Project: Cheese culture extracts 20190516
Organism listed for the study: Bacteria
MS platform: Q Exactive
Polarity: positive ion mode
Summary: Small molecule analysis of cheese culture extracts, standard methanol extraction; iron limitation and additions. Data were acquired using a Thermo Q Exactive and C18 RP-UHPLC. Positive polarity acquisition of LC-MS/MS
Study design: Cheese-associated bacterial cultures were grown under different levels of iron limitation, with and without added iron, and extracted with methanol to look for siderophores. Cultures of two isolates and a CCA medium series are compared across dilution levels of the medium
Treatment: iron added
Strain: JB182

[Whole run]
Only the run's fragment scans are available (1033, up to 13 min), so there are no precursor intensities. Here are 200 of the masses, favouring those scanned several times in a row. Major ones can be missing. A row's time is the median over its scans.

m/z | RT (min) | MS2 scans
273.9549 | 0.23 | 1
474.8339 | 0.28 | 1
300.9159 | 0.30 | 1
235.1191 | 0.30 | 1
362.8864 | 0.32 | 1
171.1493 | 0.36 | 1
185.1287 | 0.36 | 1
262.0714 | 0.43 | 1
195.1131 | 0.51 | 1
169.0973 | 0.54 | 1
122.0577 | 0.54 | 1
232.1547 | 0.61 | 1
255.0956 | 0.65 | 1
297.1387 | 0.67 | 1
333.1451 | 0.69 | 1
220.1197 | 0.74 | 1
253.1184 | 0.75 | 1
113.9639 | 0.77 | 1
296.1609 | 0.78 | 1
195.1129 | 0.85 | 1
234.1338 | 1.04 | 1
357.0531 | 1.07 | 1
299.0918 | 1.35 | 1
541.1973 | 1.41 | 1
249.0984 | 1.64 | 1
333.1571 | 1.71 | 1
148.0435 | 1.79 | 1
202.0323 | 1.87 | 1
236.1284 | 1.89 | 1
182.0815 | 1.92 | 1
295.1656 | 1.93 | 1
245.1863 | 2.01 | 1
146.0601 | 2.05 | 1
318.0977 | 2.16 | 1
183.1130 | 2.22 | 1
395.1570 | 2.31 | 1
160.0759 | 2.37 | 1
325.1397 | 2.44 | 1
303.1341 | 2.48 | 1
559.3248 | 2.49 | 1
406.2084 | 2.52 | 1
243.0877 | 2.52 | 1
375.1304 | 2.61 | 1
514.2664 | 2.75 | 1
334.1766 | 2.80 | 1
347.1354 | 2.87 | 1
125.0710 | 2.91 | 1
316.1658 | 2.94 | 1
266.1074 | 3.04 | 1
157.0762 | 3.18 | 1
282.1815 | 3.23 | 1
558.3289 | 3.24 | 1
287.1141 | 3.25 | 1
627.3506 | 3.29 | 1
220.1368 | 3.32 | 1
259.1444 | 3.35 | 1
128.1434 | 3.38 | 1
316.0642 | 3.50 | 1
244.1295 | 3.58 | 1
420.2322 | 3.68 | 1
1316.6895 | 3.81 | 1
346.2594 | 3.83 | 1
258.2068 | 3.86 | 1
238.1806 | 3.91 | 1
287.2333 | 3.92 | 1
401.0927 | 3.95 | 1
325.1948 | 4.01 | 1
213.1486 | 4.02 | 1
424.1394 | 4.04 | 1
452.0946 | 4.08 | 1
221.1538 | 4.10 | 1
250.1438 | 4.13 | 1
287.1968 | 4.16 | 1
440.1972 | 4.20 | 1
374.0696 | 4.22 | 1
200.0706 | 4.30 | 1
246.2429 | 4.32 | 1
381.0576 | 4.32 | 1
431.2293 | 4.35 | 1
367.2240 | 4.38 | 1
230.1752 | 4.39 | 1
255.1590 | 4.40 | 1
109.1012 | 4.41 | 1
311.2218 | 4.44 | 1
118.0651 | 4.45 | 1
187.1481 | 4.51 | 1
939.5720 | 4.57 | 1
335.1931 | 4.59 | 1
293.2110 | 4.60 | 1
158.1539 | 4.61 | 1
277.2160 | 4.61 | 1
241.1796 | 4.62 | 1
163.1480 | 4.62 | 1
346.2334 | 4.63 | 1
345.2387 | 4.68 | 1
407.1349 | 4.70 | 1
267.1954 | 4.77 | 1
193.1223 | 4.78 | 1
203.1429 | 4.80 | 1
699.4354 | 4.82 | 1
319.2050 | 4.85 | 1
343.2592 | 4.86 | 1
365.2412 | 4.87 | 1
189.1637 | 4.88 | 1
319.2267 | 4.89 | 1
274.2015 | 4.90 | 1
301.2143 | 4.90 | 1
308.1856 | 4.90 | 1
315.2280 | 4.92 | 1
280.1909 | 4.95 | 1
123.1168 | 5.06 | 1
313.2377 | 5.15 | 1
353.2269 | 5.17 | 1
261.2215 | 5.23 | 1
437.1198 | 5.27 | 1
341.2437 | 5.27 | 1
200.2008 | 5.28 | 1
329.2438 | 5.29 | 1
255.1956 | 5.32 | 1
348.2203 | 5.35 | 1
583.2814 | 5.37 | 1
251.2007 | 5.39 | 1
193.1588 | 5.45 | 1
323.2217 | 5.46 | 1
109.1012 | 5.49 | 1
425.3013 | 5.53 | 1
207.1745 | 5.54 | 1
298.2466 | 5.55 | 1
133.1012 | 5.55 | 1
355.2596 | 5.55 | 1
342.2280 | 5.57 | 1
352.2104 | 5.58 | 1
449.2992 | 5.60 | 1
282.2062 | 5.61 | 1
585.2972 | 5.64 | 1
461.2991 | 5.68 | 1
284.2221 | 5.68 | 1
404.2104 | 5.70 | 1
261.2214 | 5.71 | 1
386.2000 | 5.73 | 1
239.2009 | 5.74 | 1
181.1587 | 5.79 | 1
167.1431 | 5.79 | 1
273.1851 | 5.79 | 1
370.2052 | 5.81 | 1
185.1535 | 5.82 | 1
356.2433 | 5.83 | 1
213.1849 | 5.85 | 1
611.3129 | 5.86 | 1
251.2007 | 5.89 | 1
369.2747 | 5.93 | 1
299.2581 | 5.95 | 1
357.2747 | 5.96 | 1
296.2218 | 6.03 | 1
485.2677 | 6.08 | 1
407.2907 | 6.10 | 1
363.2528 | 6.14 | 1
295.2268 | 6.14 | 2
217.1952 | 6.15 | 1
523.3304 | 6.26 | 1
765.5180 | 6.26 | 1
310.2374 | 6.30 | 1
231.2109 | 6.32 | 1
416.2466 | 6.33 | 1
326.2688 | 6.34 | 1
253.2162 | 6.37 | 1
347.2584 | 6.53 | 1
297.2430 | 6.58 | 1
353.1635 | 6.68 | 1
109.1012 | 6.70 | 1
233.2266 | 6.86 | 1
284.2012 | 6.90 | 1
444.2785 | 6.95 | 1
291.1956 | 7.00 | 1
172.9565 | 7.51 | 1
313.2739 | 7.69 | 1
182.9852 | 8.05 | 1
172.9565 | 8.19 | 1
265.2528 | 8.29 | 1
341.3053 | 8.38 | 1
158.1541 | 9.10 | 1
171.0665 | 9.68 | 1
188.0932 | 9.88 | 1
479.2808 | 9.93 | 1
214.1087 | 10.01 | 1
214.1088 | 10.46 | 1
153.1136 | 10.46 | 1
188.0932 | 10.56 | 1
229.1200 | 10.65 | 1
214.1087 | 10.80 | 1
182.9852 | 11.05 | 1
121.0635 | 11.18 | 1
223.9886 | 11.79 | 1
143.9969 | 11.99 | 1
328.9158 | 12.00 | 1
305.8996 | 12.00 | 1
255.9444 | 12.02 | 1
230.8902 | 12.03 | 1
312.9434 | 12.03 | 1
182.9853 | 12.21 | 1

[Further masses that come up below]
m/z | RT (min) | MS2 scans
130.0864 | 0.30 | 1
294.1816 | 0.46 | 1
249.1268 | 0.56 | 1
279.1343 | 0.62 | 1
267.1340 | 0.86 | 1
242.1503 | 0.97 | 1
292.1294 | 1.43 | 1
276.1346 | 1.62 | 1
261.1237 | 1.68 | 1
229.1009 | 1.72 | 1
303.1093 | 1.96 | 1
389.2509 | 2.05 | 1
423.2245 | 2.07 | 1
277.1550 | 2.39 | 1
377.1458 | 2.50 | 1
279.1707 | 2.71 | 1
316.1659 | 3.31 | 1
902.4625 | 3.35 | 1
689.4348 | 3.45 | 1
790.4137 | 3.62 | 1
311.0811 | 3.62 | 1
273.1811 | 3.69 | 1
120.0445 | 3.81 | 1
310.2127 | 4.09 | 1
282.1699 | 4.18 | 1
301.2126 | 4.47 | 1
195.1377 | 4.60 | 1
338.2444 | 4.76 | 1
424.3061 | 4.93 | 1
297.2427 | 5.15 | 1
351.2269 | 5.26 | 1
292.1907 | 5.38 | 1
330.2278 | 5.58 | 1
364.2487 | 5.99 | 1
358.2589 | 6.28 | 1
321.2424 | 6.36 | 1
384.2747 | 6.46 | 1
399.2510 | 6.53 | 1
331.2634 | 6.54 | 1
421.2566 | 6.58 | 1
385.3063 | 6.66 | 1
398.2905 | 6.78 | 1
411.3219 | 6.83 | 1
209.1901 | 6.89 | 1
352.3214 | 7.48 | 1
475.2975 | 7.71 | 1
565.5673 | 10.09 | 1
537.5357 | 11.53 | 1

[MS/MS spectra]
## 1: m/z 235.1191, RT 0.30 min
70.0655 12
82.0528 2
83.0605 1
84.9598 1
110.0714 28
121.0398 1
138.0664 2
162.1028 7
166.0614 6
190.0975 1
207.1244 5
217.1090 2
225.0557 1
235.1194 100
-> Putatively Cyclo(his-pro) (C11H14N4O2, [M+H]+): O=C1NC(Cc2cnc[nH]2)C(=O)N2CCCC12. Belongs to Organic acids and derivatives / Carboxylic acids and derivatives.
Assigned peaks:
- m/z 235.1194 precursor
- m/z 217.1090 C11H13N4O+
- m/z 207.1244 C10H15N4O+
- m/z 190.0975 C10H12N3O+
- m/z 166.0614 C7H8N3O2+
- m/z 162.1028 C9H12N3+
- m/z 138.0664 C6H8N3O+
- m/z 110.0714 C5H8N3+
- m/z 70.0655 C4H8N+

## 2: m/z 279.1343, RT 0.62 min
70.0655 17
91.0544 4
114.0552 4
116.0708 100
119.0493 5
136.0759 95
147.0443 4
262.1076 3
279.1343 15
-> C14H18N2O4, seen as [M+H]+. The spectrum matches tyrosyl-proline, NC(Cc1ccc(O)cc1)C(=O)N1CCCC1C(=O)O (MSI level 2). Compound class: Carboxylic acids and derivatives.
Assigned peaks:
- m/z 279.1343 precursor
- m/z 262.1076 C14H16NO4+
- m/z 147.0443 C9H7O2+
- m/z 136.0759 C8H10NO+ tyrosine immonium
- m/z 119.0493 C8H7O+
- m/z 116.0708 C5H10NO2+
- m/z 114.0552 C5H8NO2+
- m/z 91.0544 C7H7+ benzyl/tropylium
- m/z 70.0655 C4H8N+ pyrrolinium (proline/pyrrolidine immonium)

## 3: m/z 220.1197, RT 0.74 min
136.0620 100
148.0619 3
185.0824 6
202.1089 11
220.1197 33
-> Zeatin, CC(=CCNc1nc[nH]c2ncnc1-2)CO; C10H13N5O, [M+H]+. No standard was run. (p = 0.93). Class: Imidazopyrimidines.
Possible structures for C10H13N5O [M+H]+ (probability):
- 0.93 Zeatin, CC(=CCNc1nc[nH]c2ncnc1-2)CO
- 0.07 not listed
Assigned peaks:
- m/z 220.1197 precursor
- m/z 202.1089 C10H12N5+
- m/z 185.0824 C10H9N4+
- m/z 136.0620 C5H6N5+ protonated adenine

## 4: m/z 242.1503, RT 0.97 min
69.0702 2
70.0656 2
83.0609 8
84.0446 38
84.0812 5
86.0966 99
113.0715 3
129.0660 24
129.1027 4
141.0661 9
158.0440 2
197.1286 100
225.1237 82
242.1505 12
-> [M+H]+ of C11H19N3O3; a weak lead is CC(C)CC1NC(=O)C(CCC(N)=O)NC1=O or something close to it. (p = 0.64). Class: Carboxylic acids and derivatives.
Assigned peaks:
- m/z 242.1505 precursor
- m/z 225.1237 C11H17N2O3+
- m/z 197.1286 C10H17N2O2+
- m/z 141.0661 C6H9N2O2+
- m/z 129.0660 C5H9N2O2+
- m/z 86.0966 C5H12N+
- m/z 84.0812 C5H10N+
- m/z 84.0446 C4H6NO+
- m/z 83.0609 C4H7N2+

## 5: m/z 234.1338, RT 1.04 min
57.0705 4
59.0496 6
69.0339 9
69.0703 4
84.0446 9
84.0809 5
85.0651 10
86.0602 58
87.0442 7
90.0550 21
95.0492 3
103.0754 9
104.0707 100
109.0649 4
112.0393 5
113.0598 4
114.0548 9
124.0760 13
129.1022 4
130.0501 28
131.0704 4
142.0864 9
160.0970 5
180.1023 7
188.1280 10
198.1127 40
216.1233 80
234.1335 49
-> [M+H]+ of C10H19NO5. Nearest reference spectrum Hopantenic acid, CC(C)(CO)C(O)C(=O)NCCCC(=O)O; the fit is partial, so an isomer is as likely. Compound class: Organic acids and derivatives > Carboxylic acids and derivatives.
Assigned peaks:
- m/z 234.1335 precursor
- m/z 216.1233 C10H18NO4+
- m/z 198.1127 C10H16NO3+
- m/z 180.1023 C10H14NO2+
- m/z 131.0704 C6H11O3+
- m/z 130.0501 C5H8NO3+
- m/z 113.0598 C6H9O2+
- m/z 112.0393 C5H6NO2+
- m/z 104.0707 C4H10NO2+
- m/z 103.0754 C5H11O2+
- m/z 95.0492 C6H7O+
- m/z 87.0442 C4H7O2+
- m/z 86.0602 C4H8NO+
- m/z 85.0651 C5H9O+
- m/z 84.0446 C4H6NO+
- m/z 69.0703 C5H9+
- m/z 69.0339 C4H5O+
- m/z 59.0496 C3H7O+
- m/z 57.0705 C4H9+

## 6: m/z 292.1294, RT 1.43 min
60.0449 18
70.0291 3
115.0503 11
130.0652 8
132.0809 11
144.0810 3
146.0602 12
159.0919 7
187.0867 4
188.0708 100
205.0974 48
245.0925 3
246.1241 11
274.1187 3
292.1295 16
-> [M+H]+ of C14H17N3O4; probably NC(CO)C(=O)NC(Cc1c[nH]c2ccccc12)C(=O)O or a near isomer. (p = 0.74). Class: Carboxylic acids and derivatives.
Assigned peaks:
- m/z 292.1295 precursor
- m/z 246.1241 C13H16N3O2+
- m/z 205.0974 C11H13N2O2+
- m/z 188.0708 C11H10NO2+
- m/z 159.0919 C10H11N2+
- m/z 146.0602 C9H8NO+
- m/z 132.0809 C9H10N+
- m/z 130.0652 C9H8N+
- m/z 115.0503 C4H7N2O2+
- m/z 60.0449 C2H6NO+

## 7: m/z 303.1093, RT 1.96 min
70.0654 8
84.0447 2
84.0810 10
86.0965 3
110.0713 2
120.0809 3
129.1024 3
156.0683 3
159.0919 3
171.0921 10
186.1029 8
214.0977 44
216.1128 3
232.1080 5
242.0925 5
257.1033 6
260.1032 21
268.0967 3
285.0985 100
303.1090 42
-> [M+H]+ of C14H14N4O4; best candidate, uncertain: Cc1cc2nc3c(=O)[nH]c(=O)nc-3n(CC(O)O)c2cc1C. (p = 0.58). Class: Pteridines and derivatives.
Possible structures for C14H14N4O4 [M+H]+ (probability):
- 0.58 Cc1cc2nc3c(=O)[nH]c(=O)nc-3n(CC(O)O)c2cc1C
- 0.42 not listed
Assigned peaks:
- m/z 303.1090 precursor
- m/z 285.0985 C14H13N4O3+
- m/z 260.1032 C13H14N3O3+
- m/z 257.1033 C13H13N4O2+
- m/z 242.0925 C13H12N3O2+
- m/z 232.1080 C12H14N3O2+
- m/z 214.0977 C12H12N3O+
- m/z 186.1029 C11H12N3+
- m/z 171.0921 C11H11N2+
- m/z 84.0810 C5H10N+
- m/z 70.0654 C4H8N+

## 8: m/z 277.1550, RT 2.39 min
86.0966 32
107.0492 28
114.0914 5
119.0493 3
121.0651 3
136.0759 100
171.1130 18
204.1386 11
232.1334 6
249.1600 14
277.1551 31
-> C15H20N2O3, seen as [M+H]+. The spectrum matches Cyclo(Tyr-Leu), CC(C)CC1NC(=O)C(Cc2ccc(O)cc2)NC1=O (MSI level 2). Isomers are not excluded. (Organic acids and derivatives > Carboxylic acids and derivatives).
Assigned peaks:
- m/z 277.1551 precursor
- m/z 249.1600 C14H21N2O2+
- m/z 232.1334 C14H18NO2+
- m/z 204.1386 C13H18NO+
- m/z 171.1130 C8H15N2O2+
- m/z 136.0759 C8H10NO+
- m/z 121.0651 C8H9O+
- m/z 119.0493 C8H7O+
- m/z 114.0914 C6H12NO+
- m/z 107.0492 C7H7O+
- m/z 86.0966 C5H12N+

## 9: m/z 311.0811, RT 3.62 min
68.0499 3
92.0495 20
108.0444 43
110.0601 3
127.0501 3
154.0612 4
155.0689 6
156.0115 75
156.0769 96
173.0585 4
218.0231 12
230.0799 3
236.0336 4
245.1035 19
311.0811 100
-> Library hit: Sulfadimethoxine; C12H14N4O4S; [M+H]+; COc1cc(NS(=O)(=O)c2ccc(N)cc2)nc(OC)n1. The spectrum does not separate it from Sulfadoxine (COc1ncnc(NS(=O)(=O)c2ccc(N)cc2)c1OC). Class: Benzenoids > Benzene and substituted derivatives.
Assigned peaks:
- m/z 311.0811 precursor
- m/z 245.1035 C12H13N4O2+
- m/z 218.0231 C6H8N3O4S+
- m/z 156.0769 C6H10N3O2+
- m/z 156.0115 C6H6NO2S+
- m/z 154.0612 C6H8N3O2+
- m/z 127.0501 C5H7N2O2+
- m/z 110.0601 C6H8NO+
- m/z 108.0444 C6H6NO+
- m/z 92.0495 C6H6N+

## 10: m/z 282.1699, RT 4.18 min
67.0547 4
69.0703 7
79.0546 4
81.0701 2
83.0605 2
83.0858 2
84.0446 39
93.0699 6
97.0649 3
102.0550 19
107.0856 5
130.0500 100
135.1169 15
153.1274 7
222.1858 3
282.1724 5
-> Tentatively the lipid FA 10:1 amide of glutamic acid (C15H25NO5, [M+H-H2O]+). (p = 0.53).
Assigned peaks:
- m/z 282.1724 precursor
- m/z 153.1274 C10H17O+
- m/z 135.1169 C10H15+
- m/z 130.0500 C5H8NO3+
- m/z 107.0856 C8H11+
- m/z 102.0550 C4H8NO2+
- m/z 93.0699 C7H9+
- m/z 84.0446 C4H6NO+
- m/z 69.0703 C5H9+
- m/z 67.0547 C5H7+

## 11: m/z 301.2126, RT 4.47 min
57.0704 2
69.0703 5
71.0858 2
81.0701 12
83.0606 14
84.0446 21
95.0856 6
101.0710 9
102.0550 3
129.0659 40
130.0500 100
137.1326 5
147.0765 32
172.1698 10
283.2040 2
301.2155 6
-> Putatively Gln-C10:0 (C15H28N2O4, [M+H]+): CCCCCCCCCC(=O)NC(CCC(N)=O)C(=O)O.
Assigned peaks:
- m/z 301.2155 precursor
- m/z 172.1698 C10H22NO+
- m/z 147.0765 C5H11N2O3+
- m/z 137.1326 C10H17+
- m/z 130.0500 C5H8NO3+
- m/z 129.0659 C5H9N2O2+
- m/z 102.0550 C4H8NO2+
- m/z 101.0710 C4H9N2O+
- m/z 95.0856 C7H11+
- m/z 84.0446 C4H6NO+
- m/z 83.0606 C4H7N2+
- m/z 81.0701 C6H9+
- m/z 71.0858 C5H11+
- m/z 57.0704 C4H9+

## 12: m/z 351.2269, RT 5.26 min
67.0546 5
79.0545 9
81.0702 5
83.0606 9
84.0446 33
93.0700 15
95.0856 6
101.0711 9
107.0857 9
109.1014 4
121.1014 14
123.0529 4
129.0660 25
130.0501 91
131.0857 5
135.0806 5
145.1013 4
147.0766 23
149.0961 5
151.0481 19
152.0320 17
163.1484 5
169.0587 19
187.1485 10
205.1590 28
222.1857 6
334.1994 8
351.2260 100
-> [M+Na]+ of C17H32N2O4; a weak lead is 5-amino-2-(dodecanoylamino)-5-oxopentanoic acid, CCCCCCCCCCCC(=O)NC(CCC(N)=O)C(=O)O or something close to it. (p = 0.54). Class: Carboxylic acids and derivatives.
Assigned peaks:
- m/z 351.2260 precursor
- m/z 334.1994 C17H29NNaO4+
- m/z 222.1857 C14H24NO+
- m/z 205.1590 C14H21O+
- m/z 187.1485 C14H19+
- m/z 169.0587 C5H10N2NaO3+
- m/z 163.1484 C12H19+
- m/z 152.0320 C5H7NNaO3+
- m/z 151.0481 C5H8N2NaO2+
- m/z 149.0961 C10H13O+
- m/z 147.0766 C5H11N2O3+
- m/z 145.1013 C11H13+
- m/z 135.0806 C9H11O+
- m/z 131.0857 C10H11+
- m/z 130.0501 C5H8NO3+
- m/z 129.0660 C5H9N2O2+
- m/z 123.0529 C4H8N2NaO+
- m/z 121.1014 C9H13+
- m/z 109.1014 C8H13+
- m/z 107.0857 C8H11+
- m/z 101.0711 C4H9N2O+
- m/z 95.0856 C7H11+
- m/z 93.0700 C7H9+
- m/z 84.0446 C4H6NO+
- m/z 83.0606 C4H7N2+
- m/z 81.0702 C6H9+
- m/z 79.0545 C6H7+
- m/z 67.0546 C5H7+

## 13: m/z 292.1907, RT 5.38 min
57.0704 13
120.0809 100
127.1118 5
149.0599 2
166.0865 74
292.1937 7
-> Level 2: Phe-C8:0 | C17H25NO3 | [M+H]+ | CCCCCCCC(=O)NC(Cc1ccccc1)C(=O)O.
Assigned peaks:
- m/z 292.1937 precursor
- m/z 166.0865 C9H12NO2+
- m/z 149.0599 C9H9O2+
- m/z 127.1118 C8H15O+
- m/z 120.0809 C8H10N+ phenylalanine immonium
- m/z 57.0704 C4H9+

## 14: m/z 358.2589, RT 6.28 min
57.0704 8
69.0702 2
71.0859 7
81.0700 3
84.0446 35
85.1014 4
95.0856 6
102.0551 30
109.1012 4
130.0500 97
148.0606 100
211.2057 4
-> Level 2: C19H35NO5 | [M+H]+ | CCCCCCCCCCCCCC(=O)NC(CCC(=O)O)C(=O)O The spectrum does not place double bonds or branches.
Assigned peaks:
- m/z 211.2057 C14H27O+
- m/z 148.0606 C5H10NO4+
- m/z 130.0500 C5H8NO3+
- m/z 109.1012 C8H13+
- m/z 102.0551 C4H8NO2+
- m/z 95.0856 C7H11+
- m/z 85.1014 C6H13+
- m/z 84.0446 C4H6NO+
- m/z 81.0700 C6H9+

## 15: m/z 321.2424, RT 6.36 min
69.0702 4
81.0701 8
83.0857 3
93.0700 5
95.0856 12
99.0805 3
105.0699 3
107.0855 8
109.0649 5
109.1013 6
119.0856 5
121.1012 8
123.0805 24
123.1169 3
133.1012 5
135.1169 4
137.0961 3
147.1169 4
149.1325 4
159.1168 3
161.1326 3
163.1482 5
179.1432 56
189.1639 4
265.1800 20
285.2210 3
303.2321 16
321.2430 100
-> Tentatively the lipid FA 20:4;O (C20H32O3, [M+H]+). (p = 0.52).
Assigned peaks:
- m/z 321.2430 precursor
- m/z 303.2321 C20H31O2+
- m/z 285.2210 C20H29O+
- m/z 265.1800 C16H25O3+
- m/z 189.1639 C14H21+
- m/z 179.1432 C12H19O+
- m/z 163.1482 C12H19+
- m/z 161.1326 C12H17+
- m/z 159.1168 C12H15+
- m/z 149.1325 C11H17+
- m/z 147.1169 C11H15+
- m/z 137.0961 C9H13O+
- m/z 135.1169 C10H15+
- m/z 133.1012 C10H13+
- m/z 123.1169 C9H15+
- m/z 123.0805 C8H11O+
- m/z 121.1012 C9H13+
- m/z 119.0856 C9H11+
- m/z 109.1013 C8H13+
- m/z 109.0649 C7H9O+
- m/z 107.0855 C8H11+
- m/z 105.0699 C8H9+
- m/z 99.0805 C6H11O+
- m/z 95.0856 C7H11+
- m/z 93.0700 C7H9+
- m/z 83.0857 C6H11+
- m/z 81.0701 C6H9+
- m/z 69.0702 C5H9+

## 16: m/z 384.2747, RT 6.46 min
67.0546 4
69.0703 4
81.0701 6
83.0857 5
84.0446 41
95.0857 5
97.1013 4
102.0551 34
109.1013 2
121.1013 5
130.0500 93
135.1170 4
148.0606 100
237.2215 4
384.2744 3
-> Lipid FA 16:1 amide of glutamic acid (C21H37NO5, [M+H]+), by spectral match. Double-bond position and branching are not determined. Class: N-acyl amide.
Assigned peaks:
- m/z 384.2744 precursor
- m/z 237.2215 C16H29O+
- m/z 148.0606 C5H10NO4+
- m/z 135.1170 C10H15+
- m/z 130.0500 C5H8NO3+
- m/z 121.1013 C9H13+
- m/z 109.1013 C8H13+
- m/z 102.0551 C4H8NO2+
- m/z 97.1013 C7H13+
- m/z 95.0857 C7H11+
- m/z 84.0446 C4H6NO+
- m/z 83.0857 C6H11+
- m/z 81.0701 C6H9+

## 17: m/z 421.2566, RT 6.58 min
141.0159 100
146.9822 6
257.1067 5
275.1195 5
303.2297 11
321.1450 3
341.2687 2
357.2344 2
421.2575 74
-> [M+Na]+ of C22H38O6; a weak lead is 12-(3-carboxypropanoyloxy)octadec-9-enoic acid, CCCCCCC(CC=CCCCCCCCC(=O)O)OC(=O)CCC(=O)O or something close to it. (p = 0.51). Class: Fatty Acyls.
Possible structures for C22H38O6 [M+Na]+ (probability):
- 0.42 12-(3-carboxypropanoyloxy)octadec-9-enoic acid, CCCCCCC(CC=CCCCCCCCC(=O)O)OC(=O)CCC(=O)O
- 0.58 not listed
Assigned peaks:
- m/z 421.2575 precursor
- m/z 303.2297 C18H32NaO2+
- m/z 141.0159 C4H6NaO4+

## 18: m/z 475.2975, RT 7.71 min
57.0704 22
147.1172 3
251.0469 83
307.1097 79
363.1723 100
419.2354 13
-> [M+H]+ of C28H43O4P; best candidate, uncertain: bis(2,4-ditert-butylphenyl) hydrogen phosphate, CC(C)(C)c1ccc(OP(=O)(O)Oc2ccc(C(C)(C)C)cc2C(C)(C)C)c(C(C)(C)C)c1. (p = 0.59). Class: Organic phosphoric acids and derivatives.
Possible structures for C28H43O4P [M+H]+ (probability):
- 0.59 bis(2,4-ditert-butylphenyl) hydrogen phosphate, CC(C)(C)c1ccc(OP(=O)(O)Oc2ccc(C(C)(C)C)cc2C(C)(C)C)c(C(C)(C)C)c1
- 0.41 not listed
Assigned peaks:
- m/z 419.2354 C24H36O4P+
- m/z 363.1723 C20H28O4P+
- m/z 307.1097 C16H20O4P+
- m/z 251.0469 C12H12O4P+
- m/z 57.0704 C4H9+

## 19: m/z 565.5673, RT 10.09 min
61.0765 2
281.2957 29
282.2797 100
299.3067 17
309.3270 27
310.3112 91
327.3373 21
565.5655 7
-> [M+H]+ of C36H72N2O2; probably N-[2-(hexadecanoylamino)ethyl]octadecanamide, CCCCCCCCCCCCCCCCCC(=O)NCCNC(=O)CCCCCCCCCCCCCCC or a near isomer. (p = 0.73). Class: Fatty Acyls.
Assigned peaks:
- m/z 565.5655 precursor
- m/z 327.3373 C20H43N2O+
- m/z 310.3112 C20H40NO+
- m/z 309.3270 C20H41N2+
- m/z 299.3067 C18H39N2O+
- m/z 282.2797 C18H36NO+
- m/z 281.2957 C18H37N2+

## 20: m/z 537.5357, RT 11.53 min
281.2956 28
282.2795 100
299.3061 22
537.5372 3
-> [M+H]+ of C34H68N2O2; a weak lead is N-[2-(hexadecanoylamino)ethyl]hexadecanamide, CCCCCCCCCCCCCCCC(=O)NCCNC(=O)CCCCCCCCCCCCCCC or something close to it. (p = 0.64). Class: Fatty Acyls.
Assigned peaks:
- m/z 537.5372 precursor
- m/z 299.3061 C18H39N2O+
- m/z 282.2795 C18H36NO+
- m/z 281.2956 C18H37N2+

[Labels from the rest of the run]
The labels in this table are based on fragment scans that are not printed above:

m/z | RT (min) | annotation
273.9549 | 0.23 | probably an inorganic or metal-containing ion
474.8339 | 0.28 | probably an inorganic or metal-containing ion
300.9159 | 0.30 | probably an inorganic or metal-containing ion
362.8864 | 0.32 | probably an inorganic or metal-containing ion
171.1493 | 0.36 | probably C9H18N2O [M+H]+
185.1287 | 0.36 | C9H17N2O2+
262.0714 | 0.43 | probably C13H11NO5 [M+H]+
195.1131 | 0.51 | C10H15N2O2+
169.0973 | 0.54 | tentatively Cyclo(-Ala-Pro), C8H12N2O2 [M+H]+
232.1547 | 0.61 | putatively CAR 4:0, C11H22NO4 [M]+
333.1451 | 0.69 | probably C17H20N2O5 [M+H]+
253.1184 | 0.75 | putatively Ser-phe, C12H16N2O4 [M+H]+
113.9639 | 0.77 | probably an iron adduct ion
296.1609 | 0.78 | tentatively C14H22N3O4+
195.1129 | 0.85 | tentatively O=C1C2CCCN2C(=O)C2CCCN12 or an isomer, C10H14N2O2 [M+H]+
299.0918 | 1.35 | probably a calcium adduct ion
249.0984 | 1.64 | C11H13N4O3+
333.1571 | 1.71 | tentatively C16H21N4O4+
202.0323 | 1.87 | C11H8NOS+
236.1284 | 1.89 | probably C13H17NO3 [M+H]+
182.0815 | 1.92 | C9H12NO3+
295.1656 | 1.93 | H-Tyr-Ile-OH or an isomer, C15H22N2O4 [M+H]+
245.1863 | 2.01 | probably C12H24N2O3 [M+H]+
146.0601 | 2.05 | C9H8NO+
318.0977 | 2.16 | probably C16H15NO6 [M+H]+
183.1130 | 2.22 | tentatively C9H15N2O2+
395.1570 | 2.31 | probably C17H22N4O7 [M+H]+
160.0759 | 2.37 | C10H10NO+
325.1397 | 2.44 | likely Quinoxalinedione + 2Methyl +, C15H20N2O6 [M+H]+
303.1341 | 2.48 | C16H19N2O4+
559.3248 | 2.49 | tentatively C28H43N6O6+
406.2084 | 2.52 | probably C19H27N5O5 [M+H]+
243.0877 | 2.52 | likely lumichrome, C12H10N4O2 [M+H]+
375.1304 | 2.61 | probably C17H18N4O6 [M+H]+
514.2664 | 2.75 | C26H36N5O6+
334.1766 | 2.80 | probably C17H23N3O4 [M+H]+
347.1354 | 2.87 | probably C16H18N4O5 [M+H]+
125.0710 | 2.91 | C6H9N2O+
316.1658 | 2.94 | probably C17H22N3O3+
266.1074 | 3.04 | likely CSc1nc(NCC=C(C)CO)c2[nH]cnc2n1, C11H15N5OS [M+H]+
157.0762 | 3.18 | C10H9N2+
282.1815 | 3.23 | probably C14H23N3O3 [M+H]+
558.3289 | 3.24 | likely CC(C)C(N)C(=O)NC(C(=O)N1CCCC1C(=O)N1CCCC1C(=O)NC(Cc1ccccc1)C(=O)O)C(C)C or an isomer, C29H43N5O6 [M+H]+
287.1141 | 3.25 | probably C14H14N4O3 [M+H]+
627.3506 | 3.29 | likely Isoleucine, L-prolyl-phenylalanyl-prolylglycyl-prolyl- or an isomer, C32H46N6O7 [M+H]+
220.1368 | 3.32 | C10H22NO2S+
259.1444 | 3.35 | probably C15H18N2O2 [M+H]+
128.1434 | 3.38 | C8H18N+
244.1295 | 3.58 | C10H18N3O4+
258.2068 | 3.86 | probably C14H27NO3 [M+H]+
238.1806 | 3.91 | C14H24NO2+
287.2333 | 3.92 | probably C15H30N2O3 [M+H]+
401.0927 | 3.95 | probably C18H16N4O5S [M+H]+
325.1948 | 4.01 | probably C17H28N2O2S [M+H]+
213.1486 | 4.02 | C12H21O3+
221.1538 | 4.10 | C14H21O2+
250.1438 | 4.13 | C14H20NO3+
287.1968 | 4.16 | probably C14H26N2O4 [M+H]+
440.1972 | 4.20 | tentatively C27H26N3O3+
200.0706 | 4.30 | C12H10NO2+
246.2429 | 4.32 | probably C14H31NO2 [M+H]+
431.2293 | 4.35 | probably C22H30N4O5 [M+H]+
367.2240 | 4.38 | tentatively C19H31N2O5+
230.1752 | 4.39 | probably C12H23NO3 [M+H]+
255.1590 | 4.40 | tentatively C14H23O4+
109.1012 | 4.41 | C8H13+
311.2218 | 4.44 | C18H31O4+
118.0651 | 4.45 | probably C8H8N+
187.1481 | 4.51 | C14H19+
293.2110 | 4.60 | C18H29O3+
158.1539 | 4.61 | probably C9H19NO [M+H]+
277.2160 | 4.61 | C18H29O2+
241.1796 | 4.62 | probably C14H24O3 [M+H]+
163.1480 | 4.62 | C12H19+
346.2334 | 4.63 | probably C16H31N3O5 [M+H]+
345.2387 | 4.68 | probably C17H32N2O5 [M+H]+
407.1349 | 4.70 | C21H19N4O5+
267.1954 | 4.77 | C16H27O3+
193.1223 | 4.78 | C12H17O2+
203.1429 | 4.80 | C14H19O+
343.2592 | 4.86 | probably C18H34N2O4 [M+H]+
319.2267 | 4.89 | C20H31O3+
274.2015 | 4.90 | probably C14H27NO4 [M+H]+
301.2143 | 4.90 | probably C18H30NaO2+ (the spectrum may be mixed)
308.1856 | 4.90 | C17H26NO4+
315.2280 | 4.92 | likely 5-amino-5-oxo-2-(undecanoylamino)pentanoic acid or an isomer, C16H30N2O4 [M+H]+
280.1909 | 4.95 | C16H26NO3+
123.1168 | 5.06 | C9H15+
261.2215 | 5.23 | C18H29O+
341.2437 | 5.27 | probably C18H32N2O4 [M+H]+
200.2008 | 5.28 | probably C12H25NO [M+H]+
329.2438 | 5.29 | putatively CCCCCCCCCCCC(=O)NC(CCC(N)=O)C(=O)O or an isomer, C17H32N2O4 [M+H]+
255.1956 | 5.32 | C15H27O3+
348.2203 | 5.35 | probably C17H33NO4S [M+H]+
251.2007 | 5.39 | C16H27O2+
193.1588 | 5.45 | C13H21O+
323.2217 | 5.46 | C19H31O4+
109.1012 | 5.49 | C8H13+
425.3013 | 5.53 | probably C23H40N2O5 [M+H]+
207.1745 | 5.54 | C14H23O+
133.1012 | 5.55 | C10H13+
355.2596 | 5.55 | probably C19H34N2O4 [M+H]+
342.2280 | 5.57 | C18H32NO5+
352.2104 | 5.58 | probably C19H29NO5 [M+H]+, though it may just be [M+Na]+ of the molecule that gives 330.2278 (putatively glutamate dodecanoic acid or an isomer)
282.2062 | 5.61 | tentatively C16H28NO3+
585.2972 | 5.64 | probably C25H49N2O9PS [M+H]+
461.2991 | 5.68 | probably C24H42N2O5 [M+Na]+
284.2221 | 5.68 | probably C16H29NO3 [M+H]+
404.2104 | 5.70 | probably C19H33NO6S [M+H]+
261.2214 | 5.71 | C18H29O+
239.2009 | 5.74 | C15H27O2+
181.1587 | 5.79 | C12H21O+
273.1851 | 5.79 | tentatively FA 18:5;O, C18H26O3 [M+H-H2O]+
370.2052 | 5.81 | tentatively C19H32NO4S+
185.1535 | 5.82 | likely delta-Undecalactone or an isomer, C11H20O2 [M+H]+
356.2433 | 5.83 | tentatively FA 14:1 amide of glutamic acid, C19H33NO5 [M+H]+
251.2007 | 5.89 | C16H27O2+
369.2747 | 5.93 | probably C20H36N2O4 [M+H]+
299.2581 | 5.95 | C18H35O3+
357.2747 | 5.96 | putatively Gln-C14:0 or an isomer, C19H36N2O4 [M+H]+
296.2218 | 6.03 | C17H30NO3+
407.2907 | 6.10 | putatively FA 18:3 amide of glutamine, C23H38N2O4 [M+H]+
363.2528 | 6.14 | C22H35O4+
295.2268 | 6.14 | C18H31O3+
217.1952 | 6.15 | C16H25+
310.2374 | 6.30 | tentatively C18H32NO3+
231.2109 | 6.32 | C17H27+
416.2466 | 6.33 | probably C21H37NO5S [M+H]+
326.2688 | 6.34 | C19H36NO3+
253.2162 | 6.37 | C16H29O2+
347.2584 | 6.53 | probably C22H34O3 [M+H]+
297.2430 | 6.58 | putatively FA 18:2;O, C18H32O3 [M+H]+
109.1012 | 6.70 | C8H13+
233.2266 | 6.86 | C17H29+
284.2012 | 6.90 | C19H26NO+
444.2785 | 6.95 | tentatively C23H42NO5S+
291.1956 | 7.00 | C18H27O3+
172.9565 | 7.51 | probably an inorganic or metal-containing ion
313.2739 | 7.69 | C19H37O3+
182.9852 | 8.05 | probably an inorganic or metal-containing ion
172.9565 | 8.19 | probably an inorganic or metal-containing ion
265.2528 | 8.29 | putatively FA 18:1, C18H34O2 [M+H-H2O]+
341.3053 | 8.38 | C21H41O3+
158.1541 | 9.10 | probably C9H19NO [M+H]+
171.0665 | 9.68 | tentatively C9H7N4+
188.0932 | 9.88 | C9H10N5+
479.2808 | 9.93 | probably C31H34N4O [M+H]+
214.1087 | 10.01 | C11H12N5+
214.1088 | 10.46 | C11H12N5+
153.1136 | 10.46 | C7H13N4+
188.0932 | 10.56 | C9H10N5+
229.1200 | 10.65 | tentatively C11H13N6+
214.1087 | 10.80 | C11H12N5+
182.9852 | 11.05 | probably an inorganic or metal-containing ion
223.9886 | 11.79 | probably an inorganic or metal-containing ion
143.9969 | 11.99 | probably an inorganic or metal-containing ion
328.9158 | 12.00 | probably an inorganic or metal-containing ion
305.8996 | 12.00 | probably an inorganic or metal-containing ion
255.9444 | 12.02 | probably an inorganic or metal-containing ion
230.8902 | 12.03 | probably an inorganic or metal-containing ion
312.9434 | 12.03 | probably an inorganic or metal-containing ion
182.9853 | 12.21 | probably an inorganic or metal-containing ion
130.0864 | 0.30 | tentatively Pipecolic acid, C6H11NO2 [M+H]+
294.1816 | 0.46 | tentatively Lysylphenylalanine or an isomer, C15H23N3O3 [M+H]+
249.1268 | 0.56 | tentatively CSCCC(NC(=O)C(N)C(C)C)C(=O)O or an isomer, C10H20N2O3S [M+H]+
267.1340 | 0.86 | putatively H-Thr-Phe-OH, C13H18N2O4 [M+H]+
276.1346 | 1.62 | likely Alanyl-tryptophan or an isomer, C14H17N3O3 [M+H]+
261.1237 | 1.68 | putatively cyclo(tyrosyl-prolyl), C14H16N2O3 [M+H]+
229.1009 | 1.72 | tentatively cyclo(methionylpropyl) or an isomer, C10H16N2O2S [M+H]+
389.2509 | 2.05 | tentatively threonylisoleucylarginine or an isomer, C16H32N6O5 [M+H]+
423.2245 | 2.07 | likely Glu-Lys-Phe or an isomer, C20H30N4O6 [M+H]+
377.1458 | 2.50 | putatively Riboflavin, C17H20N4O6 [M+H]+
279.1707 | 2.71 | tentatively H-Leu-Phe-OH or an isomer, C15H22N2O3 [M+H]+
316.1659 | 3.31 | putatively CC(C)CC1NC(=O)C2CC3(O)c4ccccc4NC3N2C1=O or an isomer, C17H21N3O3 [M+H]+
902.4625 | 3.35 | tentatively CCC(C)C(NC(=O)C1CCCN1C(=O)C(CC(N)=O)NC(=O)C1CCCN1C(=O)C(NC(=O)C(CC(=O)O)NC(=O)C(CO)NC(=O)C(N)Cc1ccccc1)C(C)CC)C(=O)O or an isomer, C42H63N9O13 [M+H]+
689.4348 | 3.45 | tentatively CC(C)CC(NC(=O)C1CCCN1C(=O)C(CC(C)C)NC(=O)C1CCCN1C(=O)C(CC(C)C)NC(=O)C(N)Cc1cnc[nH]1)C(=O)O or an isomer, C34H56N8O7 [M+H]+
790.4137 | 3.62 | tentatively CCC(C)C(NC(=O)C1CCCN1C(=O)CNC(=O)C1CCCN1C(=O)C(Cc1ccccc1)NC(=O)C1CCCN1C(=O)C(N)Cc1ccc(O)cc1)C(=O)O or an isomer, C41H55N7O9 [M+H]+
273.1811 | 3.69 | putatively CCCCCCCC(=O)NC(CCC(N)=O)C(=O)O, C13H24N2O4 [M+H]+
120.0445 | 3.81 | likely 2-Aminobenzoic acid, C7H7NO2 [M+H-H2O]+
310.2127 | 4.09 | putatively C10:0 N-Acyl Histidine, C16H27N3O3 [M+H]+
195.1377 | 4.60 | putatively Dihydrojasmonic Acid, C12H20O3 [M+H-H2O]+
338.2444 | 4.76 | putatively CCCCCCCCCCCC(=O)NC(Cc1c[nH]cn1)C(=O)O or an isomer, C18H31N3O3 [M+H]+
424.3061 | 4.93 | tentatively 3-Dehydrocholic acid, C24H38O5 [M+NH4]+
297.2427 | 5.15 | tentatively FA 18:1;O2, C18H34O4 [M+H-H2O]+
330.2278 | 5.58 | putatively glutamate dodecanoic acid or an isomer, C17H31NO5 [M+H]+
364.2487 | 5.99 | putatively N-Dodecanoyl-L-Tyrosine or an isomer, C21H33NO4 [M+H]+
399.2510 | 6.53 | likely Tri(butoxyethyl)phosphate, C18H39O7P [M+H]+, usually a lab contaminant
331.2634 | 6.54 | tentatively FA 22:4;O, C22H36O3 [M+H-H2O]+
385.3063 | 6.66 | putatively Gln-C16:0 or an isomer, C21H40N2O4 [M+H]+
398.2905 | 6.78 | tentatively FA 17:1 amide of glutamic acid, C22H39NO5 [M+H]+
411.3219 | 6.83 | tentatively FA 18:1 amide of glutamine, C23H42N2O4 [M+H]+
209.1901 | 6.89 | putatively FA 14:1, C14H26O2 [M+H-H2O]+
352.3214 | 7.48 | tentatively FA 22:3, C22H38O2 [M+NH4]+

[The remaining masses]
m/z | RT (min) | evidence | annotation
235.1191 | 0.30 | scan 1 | putatively Cyclo(his-pro), C11H14N4O2 [M+H]+
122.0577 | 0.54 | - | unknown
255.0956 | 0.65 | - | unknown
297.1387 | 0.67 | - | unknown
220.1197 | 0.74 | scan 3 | Zeatin, C10H13N5O [M+H]+
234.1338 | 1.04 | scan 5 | tentatively Hopantenic acid or an isomer, C10H19NO5 [M+H]+
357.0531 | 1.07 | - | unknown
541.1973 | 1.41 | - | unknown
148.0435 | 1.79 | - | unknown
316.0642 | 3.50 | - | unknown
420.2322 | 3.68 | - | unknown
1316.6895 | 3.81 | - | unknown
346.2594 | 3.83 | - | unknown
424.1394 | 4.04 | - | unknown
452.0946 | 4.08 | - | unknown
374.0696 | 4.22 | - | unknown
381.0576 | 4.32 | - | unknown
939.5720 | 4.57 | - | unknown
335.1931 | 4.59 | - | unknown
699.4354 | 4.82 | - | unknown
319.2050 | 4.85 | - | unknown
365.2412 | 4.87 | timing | probably [M+Na]+ of the molecule that gives 343.2592 (C18H34N2O4)
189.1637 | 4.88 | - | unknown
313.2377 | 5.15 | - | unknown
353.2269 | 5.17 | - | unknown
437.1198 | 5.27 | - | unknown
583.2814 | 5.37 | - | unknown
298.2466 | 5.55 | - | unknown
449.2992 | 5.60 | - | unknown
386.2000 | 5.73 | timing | probably [M+H-H2O]+ of the molecule that gives 404.2104 (C19H33NO6S)
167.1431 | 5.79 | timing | probably [M+H-H2O]+ of the molecule that gives 185.1535 (likely delta-Undecalactone or an isomer)
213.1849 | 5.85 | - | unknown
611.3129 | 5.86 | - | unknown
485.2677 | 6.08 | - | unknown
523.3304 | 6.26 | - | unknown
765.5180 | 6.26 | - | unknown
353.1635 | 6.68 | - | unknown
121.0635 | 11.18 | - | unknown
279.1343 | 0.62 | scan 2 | putatively tyrosyl-proline, C14H18N2O4 [M+H]+
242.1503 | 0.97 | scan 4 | tentatively CC(C)CC1NC(=O)C(CCC(N)=O)NC1=O or an isomer, C11H19N3O3 [M+H]+
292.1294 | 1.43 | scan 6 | likely NC(CO)C(=O)NC(Cc1c[nH]c2ccccc12)C(=O)O or an isomer, C14H17N3O4 [M+H]+
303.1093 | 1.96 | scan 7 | tentatively Cc1cc2nc3c(=O)[nH]c(=O)nc-3n(CC(O)O)c2cc1C, C14H14N4O4 [M+H]+
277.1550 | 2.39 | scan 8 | putatively Cyclo(Tyr-Leu) or an isomer, C15H20N2O3 [M+H]+
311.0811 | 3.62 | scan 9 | putatively Sulfadimethoxine or an isomer, C12H14N4O4S [M+H]+, often an added standard
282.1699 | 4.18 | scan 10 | tentatively FA 10:1 amide of glutamic acid, C15H25NO5 [M+H-H2O]+
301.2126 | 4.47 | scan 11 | putatively Gln-C10:0, C15H28N2O4 [M+H]+
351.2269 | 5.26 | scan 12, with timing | tentatively 5-amino-2-(dodecanoylamino)-5-oxopentanoic acid or an isomer, C17H32N2O4 [M+Na]+, though it may just be [M+Na]+ of the molecule that gives 329.2438 (putatively CCCCCCCCCCCC(=O)NC(CCC(N)=O)C(=O)O or an isomer)
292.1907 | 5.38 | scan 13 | putatively Phe-C8:0, C17H25NO3 [M+H]+
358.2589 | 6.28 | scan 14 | putatively CCCCCCCCCCCCCC(=O)NC(CCC(=O)O)C(=O)O or an isomer, C19H35NO5 [M+H]+
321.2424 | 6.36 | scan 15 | tentatively FA 20:4;O, C20H32O3 [M+H]+
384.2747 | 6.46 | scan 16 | putatively FA 16:1 amide of glutamic acid, C21H37NO5 [M+H]+
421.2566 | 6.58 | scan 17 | tentatively 12-(3-carboxypropanoyloxy)octadec-9-enoic acid or an isomer, C22H38O6 [M+Na]+
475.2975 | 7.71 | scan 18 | tentatively bis(2,4-ditert-butylphenyl) hydrogen phosphate, C28H43O4P [M+H]+, usually a lab contaminant
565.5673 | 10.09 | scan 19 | likely N-[2-(hexadecanoylamino)ethyl]octadecanamide or an isomer, C36H72N2O2 [M+H]+, usually a lab contaminant
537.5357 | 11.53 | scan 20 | tentatively N-[2-(hexadecanoylamino)ethyl]hexadecanamide or an isomer, C34H68N2O2 [M+H]+, usually a lab contaminant

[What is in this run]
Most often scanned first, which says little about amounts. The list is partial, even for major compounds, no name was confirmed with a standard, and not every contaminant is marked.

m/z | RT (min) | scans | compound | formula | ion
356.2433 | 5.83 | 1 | tentatively FA 14:1 amide of glutamic acid | C19H33NO5 | [M+H]+
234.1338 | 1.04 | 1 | tentatively Hopantenic acid or an isomer | C10H19NO5 | [M+H]+
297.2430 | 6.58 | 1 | putatively FA 18:2;O | C18H32O3 | [M+H]+
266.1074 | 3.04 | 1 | likely CSc1nc(NCC=C(C)CO)c2[nH]cnc2n1 | C11H15N5OS | [M+H]+
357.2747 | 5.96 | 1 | putatively Gln-C14:0 or an isomer | C19H36N2O4 | [M+H]+
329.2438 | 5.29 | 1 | putatively CCCCCCCCCCCC(=O)NC(CCC(N)=O)C(=O)O or an isomer | C17H32N2O4 | [M+H]+
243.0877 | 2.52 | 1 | likely lumichrome | C12H10N4O2 | [M+H]+
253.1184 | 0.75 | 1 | putatively Ser-phe | C12H16N2O4 | [M+H]+
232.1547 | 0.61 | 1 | putatively CAR 4:0 | C11H22NO4 | [M]+
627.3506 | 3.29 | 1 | likely Isoleucine, L-prolyl-phenylalanyl-prolylglycyl-prolyl- or an isomer | C32H46N6O7 | [M+H]+
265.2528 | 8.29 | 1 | putatively FA 18:1 | C18H34O2 | [M+H-H2O]+
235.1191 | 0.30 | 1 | putatively Cyclo(his-pro) | C11H14N4O2 | [M+H]+
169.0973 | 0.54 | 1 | tentatively Cyclo(-Ala-Pro) | C8H12N2O2 | [M+H]+
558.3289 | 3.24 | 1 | likely CC(C)C(N)C(=O)NC(C(=O)N1CCCC1C(=O)N1CCCC1C(=O)NC(Cc1ccccc1)C(=O)O)C(C)C or an isomer | C29H43N5O6 | [M+H]+
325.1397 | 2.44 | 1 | likely Quinoxalinedione + 2Methyl + | C15H20N2O6 | [M+H]+
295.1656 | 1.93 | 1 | H-Tyr-Ile-OH or an isomer | C15H22N2O4 | [M+H]+
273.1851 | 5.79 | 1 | tentatively FA 18:5;O | C18H26O3 | [M+H-H2O]+
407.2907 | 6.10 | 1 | putatively FA 18:3 amide of glutamine | C23H38N2O4 | [M+H]+
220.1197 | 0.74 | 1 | Zeatin | C10H13N5O | [M+H]+
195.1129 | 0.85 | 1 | tentatively O=C1C2CCCN2C(=O)C2CCCN12 or an isomer | C10H14N2O2 | [M+H]+
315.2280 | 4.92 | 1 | likely 5-amino-5-oxo-2-(undecanoylamino)pentanoic acid or an isomer | C16H30N2O4 | [M+H]+
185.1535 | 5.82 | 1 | likely delta-Undecalactone or an isomer | C11H20O2 | [M+H]+
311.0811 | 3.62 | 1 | putatively Sulfadimethoxine or an isomer, often an added standard | C12H14N4O4S | [M+H]+
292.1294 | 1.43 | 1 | likely NC(CO)C(=O)NC(Cc1c[nH]c2ccccc12)C(=O)O or an isomer | C14H17N3O4 | [M+H]+
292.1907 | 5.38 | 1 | putatively Phe-C8:0 | C17H25NO3 | [M+H]+
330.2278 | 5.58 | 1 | putatively glutamate dodecanoic acid or an isomer | C17H31NO5 | [M+H]+
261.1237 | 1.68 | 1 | putatively cyclo(tyrosyl-prolyl) | C14H16N2O3 | [M+H]+
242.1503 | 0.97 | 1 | tentatively CC(C)CC1NC(=O)C(CCC(N)=O)NC1=O or an isomer | C11H19N3O3 | [M+H]+
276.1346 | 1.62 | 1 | likely Alanyl-tryptophan or an isomer | C14H17N3O3 | [M+H]+
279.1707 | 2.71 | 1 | tentatively H-Leu-Phe-OH or an isomer | C15H22N2O3 | [M+H]+
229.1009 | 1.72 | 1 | tentatively cyclo(methionylpropyl) or an isomer | C10H16N2O2S | [M+H]+
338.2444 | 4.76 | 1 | putatively CCCCCCCCCCCC(=O)NC(Cc1c[nH]cn1)C(=O)O or an isomer | C18H31N3O3 | [M+H]+
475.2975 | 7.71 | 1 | tentatively bis(2,4-ditert-butylphenyl) hydrogen phosphate, usually a lab contaminant | C28H43O4P | [M+H]+
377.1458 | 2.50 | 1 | putatively Riboflavin | C17H20N4O6 | [M+H]+
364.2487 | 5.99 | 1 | putatively N-Dodecanoyl-L-Tyrosine or an isomer | C21H33NO4 | [M+H]+
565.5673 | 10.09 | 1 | likely N-[2-(hexadecanoylamino)ethyl]octadecanamide or an isomer, usually a lab contaminant | C36H72N2O2 | [M+H]+
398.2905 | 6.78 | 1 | tentatively FA 17:1 amide of glutamic acid | C22H39NO5 | [M+H]+
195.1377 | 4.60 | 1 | putatively Dihydrojasmonic Acid | C12H20O3 | [M+H-H2O]+
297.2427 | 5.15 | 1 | tentatively FA 18:1;O2 | C18H34O4 | [M+H-H2O]+
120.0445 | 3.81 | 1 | likely 2-Aminobenzoic acid | C7H7NO2 | [M+H-H2O]+
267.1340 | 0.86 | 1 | putatively H-Thr-Phe-OH | C13H18N2O4 | [M+H]+
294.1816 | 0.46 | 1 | tentatively Lysylphenylalanine or an isomer | C15H23N3O3 | [M+H]+
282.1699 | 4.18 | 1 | tentatively FA 10:1 amide of glutamic acid | C15H25NO5 | [M+H-H2O]+
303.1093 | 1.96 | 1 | tentatively Cc1cc2nc3c(=O)[nH]c(=O)nc-3n(CC(O)O)c2cc1C | C14H14N4O4 | [M+H]+
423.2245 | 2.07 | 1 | likely Glu-Lys-Phe or an isomer | C20H30N4O6 | [M+H]+
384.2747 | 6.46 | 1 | putatively FA 16:1 amide of glutamic acid | C21H37NO5 | [M+H]+
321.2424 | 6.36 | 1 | tentatively FA 20:4;O | C20H32O3 | [M+H]+
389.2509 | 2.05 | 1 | tentatively threonylisoleucylarginine or an isomer | C16H32N6O5 | [M+H]+
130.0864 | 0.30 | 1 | tentatively Pipecolic acid | C6H11NO2 | [M+H]+
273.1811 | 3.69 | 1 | putatively CCCCCCCC(=O)NC(CCC(N)=O)C(=O)O | C13H24N2O4 | [M+H]+
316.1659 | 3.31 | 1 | putatively CC(C)CC1NC(=O)C2CC3(O)c4ccccc4NC3N2C1=O or an isomer | C17H21N3O3 | [M+H]+
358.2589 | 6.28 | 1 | putatively CCCCCCCCCCCCCC(=O)NC(CCC(=O)O)C(=O)O or an isomer | C19H35NO5 | [M+H]+
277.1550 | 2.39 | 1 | putatively Cyclo(Tyr-Leu) or an isomer | C15H20N2O3 | [M+H]+
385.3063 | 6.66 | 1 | putatively Gln-C16:0 or an isomer | C21H40N2O4 | [M+H]+
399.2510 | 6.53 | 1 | likely Tri(butoxyethyl)phosphate, usually a lab contaminant | C18H39O7P | [M+H]+
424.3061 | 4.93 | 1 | tentatively 3-Dehydrocholic acid | C24H38O5 | [M+NH4]+
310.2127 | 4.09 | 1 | putatively C10:0 N-Acyl Histidine | C16H27N3O3 | [M+H]+
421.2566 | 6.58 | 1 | tentatively 12-(3-carboxypropanoyloxy)octadec-9-enoic acid or an isomer | C22H38O6 | [M+Na]+
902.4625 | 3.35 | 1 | tentatively CCC(C)C(NC(=O)C1CCCN1C(=O)C(CC(N)=O)NC(=O)C1CCCN1C(=O)C(NC(=O)C(CC(=O)O)NC(=O)C(CO)NC(=O)C(N)Cc1ccccc1)C(C)CC)C(=O)O or an isomer | C42H63N9O13 | [M+H]+
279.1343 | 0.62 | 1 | putatively tyrosyl-proline | C14H18N2O4 | [M+H]+
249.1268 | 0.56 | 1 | tentatively CSCCC(NC(=O)C(N)C(C)C)C(=O)O or an isomer | C10H20N2O3S | [M+H]+
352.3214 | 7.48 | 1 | tentatively FA 22:3 | C22H38O2 | [M+NH4]+
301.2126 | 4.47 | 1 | putatively Gln-C10:0 | C15H28N2O4 | [M+H]+
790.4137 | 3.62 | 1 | tentatively CCC(C)C(NC(=O)C1CCCN1C(=O)CNC(=O)C1CCCN1C(=O)C(Cc1ccccc1)NC(=O)C1CCCN1C(=O)C(N)Cc1ccc(O)cc1)C(=O)O or an isomer | C41H55N7O9 | [M+H]+
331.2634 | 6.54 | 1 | tentatively FA 22:4;O | C22H36O3 | [M+H-H2O]+
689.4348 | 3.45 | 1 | tentatively CC(C)CC(NC(=O)C1CCCN1C(=O)C(CC(C)C)NC(=O)C1CCCN1C(=O)C(CC(C)C)NC(=O)C(N)Cc1cnc[nH]1)C(=O)O or an isomer | C34H56N8O7 | [M+H]+
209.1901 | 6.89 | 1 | putatively FA 14:1 | C14H26O2 | [M+H-H2O]+
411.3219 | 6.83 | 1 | tentatively FA 18:1 amide of glutamine | C23H42N2O4 | [M+H]+
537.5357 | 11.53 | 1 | tentatively N-[2-(hexadecanoylamino)ethyl]hexadecanamide or an isomer, usually a lab contaminant | C34H68N2O2 | [M+H]+